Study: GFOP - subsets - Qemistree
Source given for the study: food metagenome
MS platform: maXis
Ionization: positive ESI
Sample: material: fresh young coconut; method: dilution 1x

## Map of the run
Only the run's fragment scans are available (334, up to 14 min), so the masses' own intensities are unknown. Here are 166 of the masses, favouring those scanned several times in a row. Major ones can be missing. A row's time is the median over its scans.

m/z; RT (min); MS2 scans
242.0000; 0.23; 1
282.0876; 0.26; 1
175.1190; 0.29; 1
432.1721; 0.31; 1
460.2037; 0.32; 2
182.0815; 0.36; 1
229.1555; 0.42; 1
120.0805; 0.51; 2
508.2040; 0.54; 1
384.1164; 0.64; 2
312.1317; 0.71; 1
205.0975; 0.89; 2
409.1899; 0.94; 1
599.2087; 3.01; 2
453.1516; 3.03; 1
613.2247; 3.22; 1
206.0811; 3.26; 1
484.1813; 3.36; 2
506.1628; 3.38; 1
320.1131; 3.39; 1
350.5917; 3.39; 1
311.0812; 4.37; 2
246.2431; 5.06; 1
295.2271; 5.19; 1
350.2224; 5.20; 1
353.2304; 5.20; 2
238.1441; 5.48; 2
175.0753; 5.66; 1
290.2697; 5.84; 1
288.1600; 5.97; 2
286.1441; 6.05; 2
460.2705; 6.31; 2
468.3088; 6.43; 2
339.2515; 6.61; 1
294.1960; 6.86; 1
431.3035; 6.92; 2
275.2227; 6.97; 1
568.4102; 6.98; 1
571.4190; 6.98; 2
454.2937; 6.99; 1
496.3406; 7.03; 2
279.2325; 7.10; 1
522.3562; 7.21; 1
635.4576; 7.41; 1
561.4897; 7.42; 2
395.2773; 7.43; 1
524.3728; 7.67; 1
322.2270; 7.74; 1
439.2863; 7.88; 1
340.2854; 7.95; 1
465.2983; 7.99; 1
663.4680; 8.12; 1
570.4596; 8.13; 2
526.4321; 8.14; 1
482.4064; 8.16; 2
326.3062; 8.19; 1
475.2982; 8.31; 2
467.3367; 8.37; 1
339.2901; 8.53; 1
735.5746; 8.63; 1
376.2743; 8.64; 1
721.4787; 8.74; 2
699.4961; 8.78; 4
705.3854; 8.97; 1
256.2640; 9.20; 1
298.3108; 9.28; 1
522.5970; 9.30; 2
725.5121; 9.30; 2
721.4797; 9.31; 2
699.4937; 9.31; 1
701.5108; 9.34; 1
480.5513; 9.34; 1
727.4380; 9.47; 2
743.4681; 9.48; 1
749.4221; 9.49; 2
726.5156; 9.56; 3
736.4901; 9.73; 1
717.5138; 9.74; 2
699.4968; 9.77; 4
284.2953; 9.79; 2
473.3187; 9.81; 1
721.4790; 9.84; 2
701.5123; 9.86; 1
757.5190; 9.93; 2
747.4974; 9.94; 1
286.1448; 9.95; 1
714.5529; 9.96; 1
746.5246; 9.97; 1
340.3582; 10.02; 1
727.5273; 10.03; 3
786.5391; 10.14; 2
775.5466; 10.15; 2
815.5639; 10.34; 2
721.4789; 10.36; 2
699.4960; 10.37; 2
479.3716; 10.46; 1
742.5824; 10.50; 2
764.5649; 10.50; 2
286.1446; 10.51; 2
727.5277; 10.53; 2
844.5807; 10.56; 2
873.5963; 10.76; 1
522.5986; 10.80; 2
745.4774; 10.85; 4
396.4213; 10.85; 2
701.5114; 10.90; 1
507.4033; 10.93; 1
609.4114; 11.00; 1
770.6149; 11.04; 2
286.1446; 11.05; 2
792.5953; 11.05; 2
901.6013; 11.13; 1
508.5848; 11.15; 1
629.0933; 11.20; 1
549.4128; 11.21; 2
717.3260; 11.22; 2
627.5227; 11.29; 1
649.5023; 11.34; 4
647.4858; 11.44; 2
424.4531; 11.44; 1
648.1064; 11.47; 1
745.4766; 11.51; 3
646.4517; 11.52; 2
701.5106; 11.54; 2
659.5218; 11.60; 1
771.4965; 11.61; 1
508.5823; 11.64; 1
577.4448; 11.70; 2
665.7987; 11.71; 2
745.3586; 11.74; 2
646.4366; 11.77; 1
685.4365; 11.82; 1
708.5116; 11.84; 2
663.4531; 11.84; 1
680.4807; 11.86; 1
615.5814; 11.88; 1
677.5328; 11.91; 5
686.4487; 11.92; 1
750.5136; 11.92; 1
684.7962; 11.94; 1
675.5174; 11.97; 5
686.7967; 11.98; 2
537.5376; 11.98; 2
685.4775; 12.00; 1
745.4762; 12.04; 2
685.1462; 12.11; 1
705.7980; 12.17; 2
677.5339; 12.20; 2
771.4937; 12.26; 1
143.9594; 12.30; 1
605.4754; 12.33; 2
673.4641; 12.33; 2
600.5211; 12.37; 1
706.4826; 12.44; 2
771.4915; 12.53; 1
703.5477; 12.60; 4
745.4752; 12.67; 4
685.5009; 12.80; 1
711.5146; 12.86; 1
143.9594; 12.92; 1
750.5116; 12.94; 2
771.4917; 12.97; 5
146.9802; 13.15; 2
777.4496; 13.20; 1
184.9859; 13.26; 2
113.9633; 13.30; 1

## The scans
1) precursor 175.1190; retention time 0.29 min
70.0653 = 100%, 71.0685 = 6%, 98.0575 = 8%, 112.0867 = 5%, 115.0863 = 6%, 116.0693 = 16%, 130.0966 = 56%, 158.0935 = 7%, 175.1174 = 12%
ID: Likely Arginine, NC(N)=NCCCC(N)C(=O)O (C6H14N4O2, [M+H]+). Estimated probability 0.85. Likely class: Carboxylic acids and derivatives.
Peaks:
  70.0653: C4H8N+ (C2H7N3O2 lost)
  112.0867: C5H10N3+ (CH5NO2 lost)
  115.0863: C5H11N2O+ (CH4N2O lost)
  130.0966: C5H12N3O+ (CH3NO lost)
  175.1174: precursor
Ranked candidates for C6H14N4O2 [M+H]+:
  Arginine, NC(N)=NCCCC(N)C(=O)O: 85%
  something else: 15%

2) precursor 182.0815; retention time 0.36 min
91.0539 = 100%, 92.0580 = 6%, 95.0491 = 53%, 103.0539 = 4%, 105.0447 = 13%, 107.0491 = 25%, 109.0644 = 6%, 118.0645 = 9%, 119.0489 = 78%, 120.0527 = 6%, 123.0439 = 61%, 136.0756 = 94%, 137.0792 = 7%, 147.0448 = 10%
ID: Tyrosine, C9H11NO3, [M+H]+, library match (level 2). SMILES NC(Cc1ccc(O)cc1)C(=O)O Isomers are not excluded.
Peaks:
  91.0539: C7H7+ benzyl/tropylium
  95.0491: C6H7O+ (*c1ccc(O)cc1)
  103.0539: C8H7+ (CH5NO3 lost)
  107.0491: C7H7O+ hydroxybenzyl
  109.0644: C7H9O+ (*Cc1ccc(O)cc1)
  118.0645: C8H8N+ (CH2O2 + H2O lost)
  119.0489: C8H7O+ (CH5NO2 lost)
  123.0439: C7H7O2+ (C2H5NO lost)
  136.0756: C8H10NO+ tyrosine immonium
  147.0448: C9H7O2+ (H2O + NH3 lost)

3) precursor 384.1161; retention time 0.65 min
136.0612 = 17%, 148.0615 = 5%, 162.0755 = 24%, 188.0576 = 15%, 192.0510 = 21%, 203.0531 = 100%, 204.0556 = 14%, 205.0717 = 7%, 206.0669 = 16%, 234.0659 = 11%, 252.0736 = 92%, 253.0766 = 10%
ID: Likely S-N6-succinyladenosine, O=C(O)CC(Nc1ncnc2c1ncn2C1OC(CO)C(O)C1O)C(=O)O (C14H17N5O8, [M+H]+). Estimated probability 0.73.
Peaks:
  148.0615: C6H6N5+
  162.0755: C6H12NO4+
  188.0576: C10H8N2O2+•
  203.0531: C6H9N3O5+•
  205.0717: C9H9N4O2+ (C5H9NO6 lost)
  206.0669: C8H8N5O2+ (C6H10O6 lost)
  252.0736: C11H12N2O5+•
Ranked candidates for C14H17N5O8 [M+H]+:
  S-N6-succinyladenosine, O=C(O)CC(Nc1ncnc2c1ncn2C1OC(CO)C(O)C1O)C(=O)O: 73%
  something else: 27%

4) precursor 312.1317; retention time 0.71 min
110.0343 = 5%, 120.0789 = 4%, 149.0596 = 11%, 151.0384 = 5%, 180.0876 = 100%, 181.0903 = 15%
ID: Tentatively N2,N2-Dimethylguanosine, CN(C)c1nc2c(ncn2C2OC(CO)C(O)C2O)c(=O)[nH]1 or a related isomer (C12H17N5O5, [M+H]+). Estimated probability 0.55.
Peaks:
  110.0343: C4H4N3O+
  149.0596: C9H9O2+ (C3H9N5O3 lost)
  151.0384: C8H7O3+ (C4H11N5O2 lost)
  180.0876: C7H10N5O+ (C5H8O4 lost)
Ranked candidates for C12H17N5O5 [M+H]+:
  N2,N2-Dimethylguanosine, CN(C)c1nc2c(ncn2C2OC(CO)C(O)C2O)c(=O)[nH]1: 48%
  something else: 52%

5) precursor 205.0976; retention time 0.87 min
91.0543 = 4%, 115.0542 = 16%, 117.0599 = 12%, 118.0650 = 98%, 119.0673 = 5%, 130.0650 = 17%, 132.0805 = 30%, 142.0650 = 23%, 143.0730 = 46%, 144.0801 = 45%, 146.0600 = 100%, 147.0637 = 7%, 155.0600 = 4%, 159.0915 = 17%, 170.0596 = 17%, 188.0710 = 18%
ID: Neutral formula C11H12N2O2 ([M+H]+); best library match Tryptophan, SMILES NC(Cc1c[nH]c2ccccc12)C(=O)O.
Peaks:
  91.0543: C7H7+ (C4H6N2O2 lost)
  115.0542: C9H7+ (C2H6N2O2 lost)
  118.0650: C8H8N+ (*c1c[nH]c2ccccc12)
  130.0650: C9H8N+ indolylmethyl (quinolinium)
  132.0805: C9H10N+ (*Cc1c[nH]c2ccccc12)
  142.0650: C10H8N+ (CH5NO2 lost)
  143.0730: C10H9N+•
  144.0801: C10H10N+ (CH3NO2 lost)
  146.0600: C9H8NO+ (C2H5NO lost)
  159.0915: C10H11N2+ tryptophan immonium
  170.0596: C11H8NO+ (H2O + NH3 lost)
  188.0710: C11H10NO2+ (NH3 lost)

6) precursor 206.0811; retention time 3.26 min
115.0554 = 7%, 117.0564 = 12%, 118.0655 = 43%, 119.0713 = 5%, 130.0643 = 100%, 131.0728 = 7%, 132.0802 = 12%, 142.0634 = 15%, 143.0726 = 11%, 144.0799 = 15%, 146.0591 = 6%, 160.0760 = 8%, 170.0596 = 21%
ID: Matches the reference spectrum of Indolelactic acid. Formula C11H11NO3, ion [M+H]+, structure O=C(O)C(O)Cc1c[nH]c2ccccc12.
Peaks:
  117.0564: C8H7N+•
  118.0655: C8H8N+ (*c1c[nH]c2ccccc12)
  130.0643: C9H8N+ indolylmethyl (quinolinium)
  132.0802: C9H10N+ (*Cc1c[nH]c2ccccc12)
  143.0726: C10H9N+•
  144.0799: C10H10N+ (CH2O3 lost)
  146.0591: C9H8NO+ (C2H4O2 lost)
  160.0760: C10H10NO+ (CH2O2 lost)
  170.0596: C11H8NO+ (2 H2O lost)

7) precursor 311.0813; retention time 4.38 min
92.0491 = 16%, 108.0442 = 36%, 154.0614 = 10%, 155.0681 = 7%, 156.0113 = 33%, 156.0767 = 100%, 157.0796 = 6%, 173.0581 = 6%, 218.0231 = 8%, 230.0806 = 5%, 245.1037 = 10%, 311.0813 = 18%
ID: Likely Sulfadimethoxine, COc1cc(NS(=O)(=O)c2ccc(N)cc2)nc(OC)n1 (C12H14N4O4S, [M+H]+). Estimated probability 0.79.
Peaks:
  92.0491: C6H6N+ (*c1ccc(N)cc1)
  108.0442: C6H6NO+
  154.0614: C6H8N3O2+ (*Nc1cc(OC)nc(OC)n1)
  156.0113: C6H6NO2S+ (*S(=O)(=O)c1ccc(N)cc1)
  156.0767: C6H10N3O2+ (*Nc1cc(OC)nc(OC)n1)
  218.0231: C6H8N3O4S+ (*S(=O)(=O)Nc1cc(OC)nc(OC)n1)
  245.1037: C12H13N4O2+ (H2O2S lost)
  311.0813: precursor
Ranked candidates for C12H14N4O4S [M+H]+:
  Sulfadimethoxine, COc1cc(NS(=O)(=O)c2ccc(N)cc2)nc(OC)n1: 79%
  sulphamoprine, COc1cc(OC)nc(NS(=O)(=O)c2ccc(N)cc2)n1: 9%
  Sulfadoxine, COc1ncnc(NS(=O)(=O)c2ccc(N)cc2)c1OC: 5%
  something else: 7%

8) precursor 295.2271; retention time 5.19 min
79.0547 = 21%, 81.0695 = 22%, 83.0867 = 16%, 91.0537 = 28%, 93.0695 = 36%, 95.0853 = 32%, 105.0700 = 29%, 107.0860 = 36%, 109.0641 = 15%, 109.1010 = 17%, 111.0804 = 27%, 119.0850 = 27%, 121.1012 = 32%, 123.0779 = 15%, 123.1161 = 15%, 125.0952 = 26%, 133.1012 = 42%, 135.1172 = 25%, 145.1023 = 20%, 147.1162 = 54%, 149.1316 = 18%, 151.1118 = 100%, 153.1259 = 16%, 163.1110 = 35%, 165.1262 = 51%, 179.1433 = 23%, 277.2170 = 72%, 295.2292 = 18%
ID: Level 3: C18H30O3 | [M+H]+ | FA 18:3;O or isomer.
Peaks:
  79.0547: C6H7+
  81.0695: C6H9+
  91.0537: C7H7+
  93.0695: C7H9+
  95.0853: C7H11+
  105.0700: C8H9+ (C10H22O3 lost)
  107.0860: C8H11+ (C10H20O3 lost)
  109.1010: C8H13+ (C10H18O3 lost)
  111.0804: C7H11O+ (C11H20O2 lost)
  119.0850: C9H11+ (C9H20O3 lost)
  121.1012: C9H13+ (C9H18O3 lost)
  123.1161: C9H15+ (C9H16O3 lost)
  125.0952: C8H13O+ (C10H18O2 lost)
  133.1012: C10H13+ (C8H18O3 lost)
  135.1172: C10H15+ (C8H16O3 lost)
  147.1162: C11H15+ (C7H16O3 lost)
  149.1316: C11H17+ (C7H14O3 lost)
  151.1118: C10H15O+ (C8H16O2 lost)
  163.1110: C11H15O+ (C7H16O2 lost)
  179.1433: C12H19O+ (C6H12O2 lost)
  277.2170: C18H29O2+ (H2O lost)
  295.2292: precursor

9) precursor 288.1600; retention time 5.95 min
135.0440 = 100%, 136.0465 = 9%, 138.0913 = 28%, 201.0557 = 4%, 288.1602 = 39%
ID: Level 2: Piperanine | C17H21NO3 | [M+H]+ | O=C(C=CCCc1ccc2c(c1)OCO2)N1CCCCC1.
Peaks:
  135.0440: C8H7O2+ methylenedioxybenzyl or methoxybenzoyl
  138.0913: C8H12NO+ (*C=CC(=O)N1CCCCC1)
  288.1602: precursor

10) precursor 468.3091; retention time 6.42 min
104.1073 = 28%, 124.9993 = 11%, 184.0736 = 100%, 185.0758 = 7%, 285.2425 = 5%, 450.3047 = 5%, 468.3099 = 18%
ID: lysophosphatidylcholine; LPC 14:0; C22H46NO7P; [M+H]+. The spectrum gives chain length, not branching or attachment site.
Peaks:
  104.1073: C5H14NO+
  124.9993: C2H6O4P+
  184.0736: C5H15NO4P+
  285.2425: C17H33O3+ (C5H14NO4P lost)
  468.3099: precursor

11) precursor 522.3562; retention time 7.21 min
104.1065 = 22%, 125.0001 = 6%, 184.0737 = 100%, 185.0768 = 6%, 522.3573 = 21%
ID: LPC 18:1, C26H52NO7P, [M+H]+; lysophosphatidylcholine by its class-specific fragments.
Peaks:
  104.1065: C5H14NO+
  125.0001: C2H6O4P+
  184.0737: C5H15NO4P+
  522.3573: precursor

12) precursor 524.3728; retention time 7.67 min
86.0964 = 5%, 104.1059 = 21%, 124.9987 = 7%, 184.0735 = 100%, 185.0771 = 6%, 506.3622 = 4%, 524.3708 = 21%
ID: LPC 18:0, C26H54NO7P, [M+H]+; lysophosphatidylcholine by its class-specific fragments. Branching and the place of the chain on the backbone are not determined.
Peaks:
  86.0964: C5H12N+
  104.1059: C5H14NO+
  124.9987: C2H6O4P+
  184.0735: C5H15NO4P+
  506.3622: C26H53NO6P+ (H2O lost)
  524.3708: precursor

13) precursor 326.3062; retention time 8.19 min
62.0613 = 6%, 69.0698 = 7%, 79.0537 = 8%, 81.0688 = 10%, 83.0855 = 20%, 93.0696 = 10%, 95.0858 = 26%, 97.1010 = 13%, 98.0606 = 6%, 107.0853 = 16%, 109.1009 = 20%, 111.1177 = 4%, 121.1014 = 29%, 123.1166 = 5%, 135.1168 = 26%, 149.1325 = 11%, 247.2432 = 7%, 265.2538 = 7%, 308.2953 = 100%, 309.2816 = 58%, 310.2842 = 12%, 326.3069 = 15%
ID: Tentatively the lipid NAE 18:1 (C20H39NO2, [M+H]+). Estimated probability 0.52.
Peaks:
  69.0698: C5H9+
  79.0537: C6H7+
  81.0688: C6H9+
  83.0855: C6H11+
  93.0696: C7H9+
  95.0858: C7H11+
  97.1010: C7H13+
  98.0606: C5H8NO+
  107.0853: C8H11+
  109.1009: C8H13+
  121.1014: C9H13+
  123.1166: C9H15+
  135.1168: C10H15+
  149.1325: C11H17+
  308.2953: C20H38NO+ (H2O lost)
  326.3069: precursor

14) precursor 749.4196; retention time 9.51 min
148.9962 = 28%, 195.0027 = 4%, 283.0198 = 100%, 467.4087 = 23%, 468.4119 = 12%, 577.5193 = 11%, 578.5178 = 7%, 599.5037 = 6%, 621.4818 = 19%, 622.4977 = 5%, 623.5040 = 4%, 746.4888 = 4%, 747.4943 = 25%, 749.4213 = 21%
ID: Probably PI 26:0, C35H67O13P, as [M+Na]+. Another ion of the same compound would help confirm this. Estimated probability 0.79.
Peaks:
  195.0027: C3H9NaO6P+
  467.4087: C29H55O4+
  749.4213: precursor

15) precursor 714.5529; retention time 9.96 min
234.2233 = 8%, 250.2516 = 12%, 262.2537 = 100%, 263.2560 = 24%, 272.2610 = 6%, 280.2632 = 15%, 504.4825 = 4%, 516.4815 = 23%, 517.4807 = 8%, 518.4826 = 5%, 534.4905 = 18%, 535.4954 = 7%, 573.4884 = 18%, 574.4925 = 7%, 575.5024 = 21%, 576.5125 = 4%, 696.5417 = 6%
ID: Tentatively the lipid HexCer 34:2;O3 (C40H75NO9, [M+H]+). Estimated probability 0.51.
Peaks:
  250.2516: C17H32N+
  262.2537: C18H32N+
  280.2632: C18H34NO+
  517.4807: C31H65O5+ (C9H11NO4 lost)
  573.4884: C37H65O4+
  575.5024: C37H67O4+ (C3H9NO5 lost)
  696.5417: C40H74NO8+ (H2O lost)

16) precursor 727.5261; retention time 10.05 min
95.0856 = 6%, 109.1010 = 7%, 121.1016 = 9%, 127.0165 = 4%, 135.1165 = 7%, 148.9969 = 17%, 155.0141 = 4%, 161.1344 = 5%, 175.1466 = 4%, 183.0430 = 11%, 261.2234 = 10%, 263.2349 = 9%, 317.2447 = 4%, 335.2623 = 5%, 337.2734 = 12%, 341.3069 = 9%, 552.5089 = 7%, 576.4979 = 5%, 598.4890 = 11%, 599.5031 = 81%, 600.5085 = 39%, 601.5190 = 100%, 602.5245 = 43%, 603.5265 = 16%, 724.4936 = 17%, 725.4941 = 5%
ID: Tentatively CCCCCC=CCC=CCCCCCCCC(=O)OC(COC(=O)CCCCCCCC=CCCCCCCCC)COP(=O)(O)OCC or a related isomer (C41H75O8P, [M+H]+). Estimated probability 0.59.
Peaks:
  95.0856: C7H11+
  109.1010: C8H13+
  121.1016: C9H13+
  135.1165: C10H15+
  183.0430: C12H7O2+
  337.2734: C21H37O3+
  599.5031: C39H67O4+
  601.5190: C39H69O4+ (C2H7O4P lost)

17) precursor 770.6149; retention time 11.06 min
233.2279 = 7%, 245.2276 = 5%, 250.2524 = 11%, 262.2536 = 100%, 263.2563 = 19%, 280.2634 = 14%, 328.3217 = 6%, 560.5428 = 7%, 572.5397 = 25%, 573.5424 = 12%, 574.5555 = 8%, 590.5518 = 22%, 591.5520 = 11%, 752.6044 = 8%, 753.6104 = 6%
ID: [M+H]+ of HexCer 38:2;O3, C44H83NO9. Estimated probability 0.99.
Peaks:
  250.2524: C17H32N+
  262.2536: C18H32N+
  280.2634: C18H34NO+
  328.3217: C20H42NO2+
  572.5397: C38H70NO2+ (C6H14O7 lost)
  574.5555: C38H72NO2+ (C6H12O7 lost)
  590.5518: C38H72NO3+ (C6H12O6 lost)
  752.6044: C44H82NO8+ (H2O lost)

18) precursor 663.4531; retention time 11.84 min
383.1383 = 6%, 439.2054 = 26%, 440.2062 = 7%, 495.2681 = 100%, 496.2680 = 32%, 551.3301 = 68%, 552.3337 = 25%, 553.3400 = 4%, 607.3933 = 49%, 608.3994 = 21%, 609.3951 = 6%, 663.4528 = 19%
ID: C42H63O4P, seen as [M+H]+. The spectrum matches Tris(2,4-di-tert-butylphenyl)phosphate, CC(C)(C)c1ccc(OP(=O)(Oc2ccc(C(C)(C)C)cc2C(C)(C)C)Oc2ccc(C(C)(C)C)cc2C(C)(C)C)c(C(C)(C)C)c1 (MSI level 2). A positional isomer or stereoisomer could give the same spectrum.
Peaks:
  551.3301: C34H48O4P+ (C8H16 lost)
  663.4528: precursor

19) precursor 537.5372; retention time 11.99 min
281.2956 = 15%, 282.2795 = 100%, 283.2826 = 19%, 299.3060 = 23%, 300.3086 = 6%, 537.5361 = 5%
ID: Tentatively N-[2-(hexadecanoylamino)ethyl]hexadecanamide, CCCCCCCCCCCCCCCC(=O)NCCNC(=O)CCCCCCCCCCCCCCC or a related isomer (C34H68N2O2, [M+H]+). Estimated probability 0.68. Likely class: Fatty Acyls.
Peaks:
  281.2956: C18H37N2+
  282.2795: C18H36NO+
  299.3060: C18H39N2O+
  537.5361: precursor

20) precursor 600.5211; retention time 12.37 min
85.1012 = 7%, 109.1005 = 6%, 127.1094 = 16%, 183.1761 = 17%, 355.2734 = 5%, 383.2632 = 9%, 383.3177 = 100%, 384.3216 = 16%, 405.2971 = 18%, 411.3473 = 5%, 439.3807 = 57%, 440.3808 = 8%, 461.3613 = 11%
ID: Level 3: TG 32:0 | C35H66O6 | [M+NH4]+. Sum composition; the individual chains are not resolved.
Peaks:
  85.1012: C6H13+
  109.1005: C8H13+
  411.3473: C25H47O4+ (C10H23NO2 lost)

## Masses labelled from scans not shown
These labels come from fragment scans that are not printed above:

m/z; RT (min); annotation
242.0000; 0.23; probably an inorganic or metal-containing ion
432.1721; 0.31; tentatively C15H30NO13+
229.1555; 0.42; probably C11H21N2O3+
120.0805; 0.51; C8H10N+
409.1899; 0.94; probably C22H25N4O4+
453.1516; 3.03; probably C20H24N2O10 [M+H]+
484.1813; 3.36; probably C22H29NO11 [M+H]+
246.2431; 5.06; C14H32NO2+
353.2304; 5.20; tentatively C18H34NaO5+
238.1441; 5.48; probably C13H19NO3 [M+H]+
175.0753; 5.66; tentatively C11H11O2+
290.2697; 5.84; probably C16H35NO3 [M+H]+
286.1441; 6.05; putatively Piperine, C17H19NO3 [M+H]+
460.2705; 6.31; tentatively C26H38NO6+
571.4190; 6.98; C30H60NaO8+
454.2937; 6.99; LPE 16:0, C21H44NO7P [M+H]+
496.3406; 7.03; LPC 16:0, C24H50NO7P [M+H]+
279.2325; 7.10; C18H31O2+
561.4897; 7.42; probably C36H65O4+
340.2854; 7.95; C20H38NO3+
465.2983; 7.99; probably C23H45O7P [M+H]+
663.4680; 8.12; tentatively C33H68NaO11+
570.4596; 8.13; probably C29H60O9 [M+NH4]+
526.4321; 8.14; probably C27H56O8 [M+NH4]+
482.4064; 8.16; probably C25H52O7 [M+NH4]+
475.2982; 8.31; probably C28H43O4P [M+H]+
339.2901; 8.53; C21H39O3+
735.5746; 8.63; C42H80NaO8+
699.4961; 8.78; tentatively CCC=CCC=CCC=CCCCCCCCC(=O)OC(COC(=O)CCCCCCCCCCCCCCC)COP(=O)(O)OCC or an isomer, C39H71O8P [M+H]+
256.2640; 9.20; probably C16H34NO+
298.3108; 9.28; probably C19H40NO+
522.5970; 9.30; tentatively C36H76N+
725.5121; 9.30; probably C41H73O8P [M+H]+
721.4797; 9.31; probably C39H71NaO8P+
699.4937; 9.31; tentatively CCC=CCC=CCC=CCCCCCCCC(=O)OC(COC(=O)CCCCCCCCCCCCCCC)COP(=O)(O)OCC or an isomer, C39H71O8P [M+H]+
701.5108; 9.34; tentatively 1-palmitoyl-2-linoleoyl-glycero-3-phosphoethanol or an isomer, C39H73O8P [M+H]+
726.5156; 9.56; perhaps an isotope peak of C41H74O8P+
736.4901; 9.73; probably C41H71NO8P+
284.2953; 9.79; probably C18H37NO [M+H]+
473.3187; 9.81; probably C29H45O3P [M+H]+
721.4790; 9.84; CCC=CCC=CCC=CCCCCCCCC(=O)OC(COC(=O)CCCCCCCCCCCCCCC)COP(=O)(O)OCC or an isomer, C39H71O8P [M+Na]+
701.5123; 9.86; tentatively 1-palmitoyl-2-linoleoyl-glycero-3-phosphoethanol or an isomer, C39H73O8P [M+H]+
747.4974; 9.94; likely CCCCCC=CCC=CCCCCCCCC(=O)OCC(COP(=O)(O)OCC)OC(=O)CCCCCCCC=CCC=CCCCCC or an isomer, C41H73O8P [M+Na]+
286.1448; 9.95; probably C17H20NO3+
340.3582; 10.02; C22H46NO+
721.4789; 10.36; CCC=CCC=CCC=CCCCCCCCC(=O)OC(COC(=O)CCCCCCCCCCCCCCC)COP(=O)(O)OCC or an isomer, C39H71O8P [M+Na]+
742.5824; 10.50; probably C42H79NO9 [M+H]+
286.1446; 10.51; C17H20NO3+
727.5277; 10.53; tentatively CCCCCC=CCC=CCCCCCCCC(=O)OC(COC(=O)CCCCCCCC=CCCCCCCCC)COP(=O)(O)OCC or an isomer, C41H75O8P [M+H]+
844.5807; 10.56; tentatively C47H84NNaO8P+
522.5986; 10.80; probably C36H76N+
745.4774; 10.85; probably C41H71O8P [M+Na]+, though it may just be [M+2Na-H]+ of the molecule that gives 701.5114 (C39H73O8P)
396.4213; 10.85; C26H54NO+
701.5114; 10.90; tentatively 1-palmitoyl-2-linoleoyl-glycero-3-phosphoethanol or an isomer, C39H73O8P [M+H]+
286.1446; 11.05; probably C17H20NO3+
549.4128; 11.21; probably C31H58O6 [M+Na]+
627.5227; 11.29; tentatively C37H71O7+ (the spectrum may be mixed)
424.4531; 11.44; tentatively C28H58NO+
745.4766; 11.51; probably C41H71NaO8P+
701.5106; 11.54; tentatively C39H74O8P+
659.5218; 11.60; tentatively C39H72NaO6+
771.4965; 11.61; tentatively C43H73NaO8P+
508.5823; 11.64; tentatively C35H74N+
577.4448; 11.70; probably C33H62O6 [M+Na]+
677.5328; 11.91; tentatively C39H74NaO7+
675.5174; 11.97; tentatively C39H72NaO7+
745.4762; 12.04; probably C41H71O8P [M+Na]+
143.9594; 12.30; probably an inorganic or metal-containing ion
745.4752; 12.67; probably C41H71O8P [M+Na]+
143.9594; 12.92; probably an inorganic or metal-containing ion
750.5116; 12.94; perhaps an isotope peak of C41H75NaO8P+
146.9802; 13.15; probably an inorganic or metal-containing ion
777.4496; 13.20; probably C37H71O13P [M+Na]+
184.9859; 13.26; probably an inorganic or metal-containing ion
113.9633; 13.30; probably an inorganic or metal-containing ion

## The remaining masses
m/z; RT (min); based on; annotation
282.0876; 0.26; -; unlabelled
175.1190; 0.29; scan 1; likely Arginine, C6H14N4O2 [M+H]+
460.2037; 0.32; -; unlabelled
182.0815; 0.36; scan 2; putatively Tyrosine, C9H11NO3 [M+H]+
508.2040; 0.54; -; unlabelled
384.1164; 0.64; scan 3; likely S-N6-succinyladenosine, C14H17N5O8 [M+H]+
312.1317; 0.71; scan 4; tentatively N2,N2-Dimethylguanosine or an isomer, C12H17N5O5 [M+H]+
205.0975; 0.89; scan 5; putatively Tryptophan, C11H12N2O2 [M+H]+
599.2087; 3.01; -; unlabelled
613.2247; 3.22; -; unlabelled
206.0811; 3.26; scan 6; putatively Indolelactic acid, C11H11NO3 [M+H]+
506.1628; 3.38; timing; probably [M+Na]+ of the molecule that gives 484.1813 (C22H29NO11)
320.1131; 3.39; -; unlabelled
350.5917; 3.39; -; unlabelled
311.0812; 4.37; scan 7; likely Sulfadimethoxine, C12H14N4O4S [M+H]+, often an added standard
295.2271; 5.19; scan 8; tentatively FA 18:3;O or an isomer, C18H30O3 [M+H]+
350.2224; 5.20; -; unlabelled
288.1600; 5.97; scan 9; putatively Piperanine, C17H21NO3 [M+H]+
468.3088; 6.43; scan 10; LPC 14:0, C22H46NO7P [M+H]+
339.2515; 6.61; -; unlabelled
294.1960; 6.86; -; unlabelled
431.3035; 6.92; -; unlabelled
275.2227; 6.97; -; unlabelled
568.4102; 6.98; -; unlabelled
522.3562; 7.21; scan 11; LPC 18:1, C26H52NO7P [M+H]+
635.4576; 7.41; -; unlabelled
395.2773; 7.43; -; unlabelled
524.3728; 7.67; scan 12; LPC 18:0, C26H54NO7P [M+H]+
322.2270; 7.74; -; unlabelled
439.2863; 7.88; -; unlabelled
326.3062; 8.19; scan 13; tentatively NAE 18:1, C20H39NO2 [M+H]+
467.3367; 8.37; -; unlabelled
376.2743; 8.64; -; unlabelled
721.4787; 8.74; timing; probably [M+Na]+ of the molecule that gives 699.4961 (C39H71O8P)
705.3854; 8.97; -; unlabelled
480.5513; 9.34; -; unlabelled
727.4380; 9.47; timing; probably [M+H]+ of the molecule that gives 749.4221 (likely PI 26:0)
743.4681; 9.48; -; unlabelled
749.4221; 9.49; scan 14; likely PI 26:0, C35H67O13P [M+Na]+
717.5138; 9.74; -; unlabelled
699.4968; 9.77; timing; probably [M+H]+ of the molecule that gives 721.4790 (C39H71O8P)
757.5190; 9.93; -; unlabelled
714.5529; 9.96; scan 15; tentatively HexCer 34:2;O3, C40H75NO9 [M+H]+
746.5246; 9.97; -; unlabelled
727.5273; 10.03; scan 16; tentatively CCCCCC=CCC=CCCCCCCCC(=O)OC(COC(=O)CCCCCCCC=CCCCCCCCC)COP(=O)(O)OCC or an isomer, C41H75O8P [M+H]+
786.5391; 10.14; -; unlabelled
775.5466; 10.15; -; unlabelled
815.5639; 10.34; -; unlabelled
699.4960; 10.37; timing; probably [M+H]+ of the molecule that gives 721.4789 (C39H71O8P)
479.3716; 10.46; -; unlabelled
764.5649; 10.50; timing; probably [M+Na]+ of the molecule that gives 742.5824 (C42H79NO9)
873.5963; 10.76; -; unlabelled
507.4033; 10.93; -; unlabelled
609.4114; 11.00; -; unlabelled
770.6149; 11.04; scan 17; HexCer 38:2;O3, C44H83NO9 [M+H]+
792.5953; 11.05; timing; probably [M+Na]+ of the molecule that gives 770.6149 (HexCer 38:2;O3)
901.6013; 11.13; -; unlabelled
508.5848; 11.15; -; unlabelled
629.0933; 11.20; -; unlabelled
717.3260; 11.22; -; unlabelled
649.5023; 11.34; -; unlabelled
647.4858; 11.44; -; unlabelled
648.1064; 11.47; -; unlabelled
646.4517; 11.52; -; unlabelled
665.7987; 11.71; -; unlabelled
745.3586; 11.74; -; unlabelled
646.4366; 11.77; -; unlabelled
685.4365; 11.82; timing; probably [M+Na]+ of the molecule that gives 663.4531 (putatively Tris(2,4-di-tert-butylphenyl)phosphate), usually a lab contaminant
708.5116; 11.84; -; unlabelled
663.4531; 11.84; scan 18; putatively Tris(2,4-di-tert-butylphenyl)phosphate, C42H63O4P [M+H]+, usually a lab contaminant
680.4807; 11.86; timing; probably [M+NH4]+ of the molecule that gives 663.4531 (putatively Tris(2,4-di-tert-butylphenyl)phosphate), usually a lab contaminant
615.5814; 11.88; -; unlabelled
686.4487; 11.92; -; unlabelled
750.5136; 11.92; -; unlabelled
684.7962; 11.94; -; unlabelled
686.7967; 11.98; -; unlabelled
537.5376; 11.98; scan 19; tentatively N-[2-(hexadecanoylamino)ethyl]hexadecanamide or an isomer, C34H68N2O2 [M+H]+, usually a lab contaminant
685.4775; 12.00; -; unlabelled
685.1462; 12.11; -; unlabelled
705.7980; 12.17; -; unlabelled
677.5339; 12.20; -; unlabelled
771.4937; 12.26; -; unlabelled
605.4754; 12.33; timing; probably [M+Na]+ of the molecule that gives 600.5211 (TG 32:0)
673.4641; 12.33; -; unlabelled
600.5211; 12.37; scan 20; TG 32:0, C35H66O6 [M+NH4]+
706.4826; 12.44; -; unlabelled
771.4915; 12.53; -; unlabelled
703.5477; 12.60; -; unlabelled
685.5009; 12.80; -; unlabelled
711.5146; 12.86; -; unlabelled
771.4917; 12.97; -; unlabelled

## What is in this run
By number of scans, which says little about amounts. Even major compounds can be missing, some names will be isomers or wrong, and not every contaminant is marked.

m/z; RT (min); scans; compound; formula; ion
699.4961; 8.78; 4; tentatively CCC=CCC=CCC=CCCCCCCCC(=O)OC(COC(=O)CCCCCCCCCCCCCCC)COP(=O)(O)OCC or an isomer; C39H71O8P; [M+H]+
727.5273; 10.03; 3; tentatively CCCCCC=CCC=CCCCCCCCC(=O)OC(COC(=O)CCCCCCCC=CCCCCCCCC)COP(=O)(O)OCC or an isomer; C41H75O8P; [M+H]+
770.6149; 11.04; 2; HexCer 38:2;O3; C44H83NO9; [M+H]+
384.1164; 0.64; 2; likely S-N6-succinyladenosine; C14H17N5O8; [M+H]+
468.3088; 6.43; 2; LPC 14:0; C22H46NO7P; [M+H]+
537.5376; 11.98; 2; tentatively N-[2-(hexadecanoylamino)ethyl]hexadecanamide or an isomer, usually a lab contaminant; C34H68N2O2; [M+H]+
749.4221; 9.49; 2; likely PI 26:0; C35H67O13P; [M+Na]+
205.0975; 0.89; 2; putatively Tryptophan; C11H12N2O2; [M+H]+
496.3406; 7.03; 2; LPC 16:0; C24H50NO7P; [M+H]+
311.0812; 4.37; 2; likely Sulfadimethoxine, often an added standard; C12H14N4O4S; [M+H]+
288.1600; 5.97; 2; putatively Piperanine; C17H21NO3; [M+H]+
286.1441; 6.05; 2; putatively Piperine; C17H19NO3; [M+H]+
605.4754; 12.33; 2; TG 32:0; C35H66O6; probably [M+Na]+
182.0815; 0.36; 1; putatively Tyrosine; C9H11NO3; [M+H]+
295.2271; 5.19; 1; tentatively FA 18:3;O or an isomer; C18H30O3; [M+H]+
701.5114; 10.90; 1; tentatively 1-palmitoyl-2-linoleoyl-glycero-3-phosphoethanol or an isomer; C39H73O8P; [M+H]+
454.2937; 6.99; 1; LPE 16:0; C21H44NO7P; [M+H]+
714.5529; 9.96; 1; tentatively HexCer 34:2;O3; C40H75NO9; [M+H]+
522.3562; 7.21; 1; LPC 18:1; C26H52NO7P; [M+H]+
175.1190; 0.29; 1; likely Arginine; C6H14N4O2; [M+H]+
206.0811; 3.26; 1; putatively Indolelactic acid; C11H11NO3; [M+H]+
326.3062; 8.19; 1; tentatively NAE 18:1; C20H39NO2; [M+H]+
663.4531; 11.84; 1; putatively Tris(2,4-di-tert-butylphenyl)phosphate, usually a lab contaminant; C42H63O4P; [M+H]+
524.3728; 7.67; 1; LPC 18:0; C26H54NO7P; [M+H]+
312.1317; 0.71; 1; tentatively N2,N2-Dimethylguanosine or an isomer; C12H17N5O5; [M+H]+
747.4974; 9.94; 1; likely CCCCCC=CCC=CCCCCCCCC(=O)OCC(COP(=O)(O)OCC)OC(=O)CCCCCCCC=CCC=CCCCCC or an isomer; C41H73O8P; [M+Na]+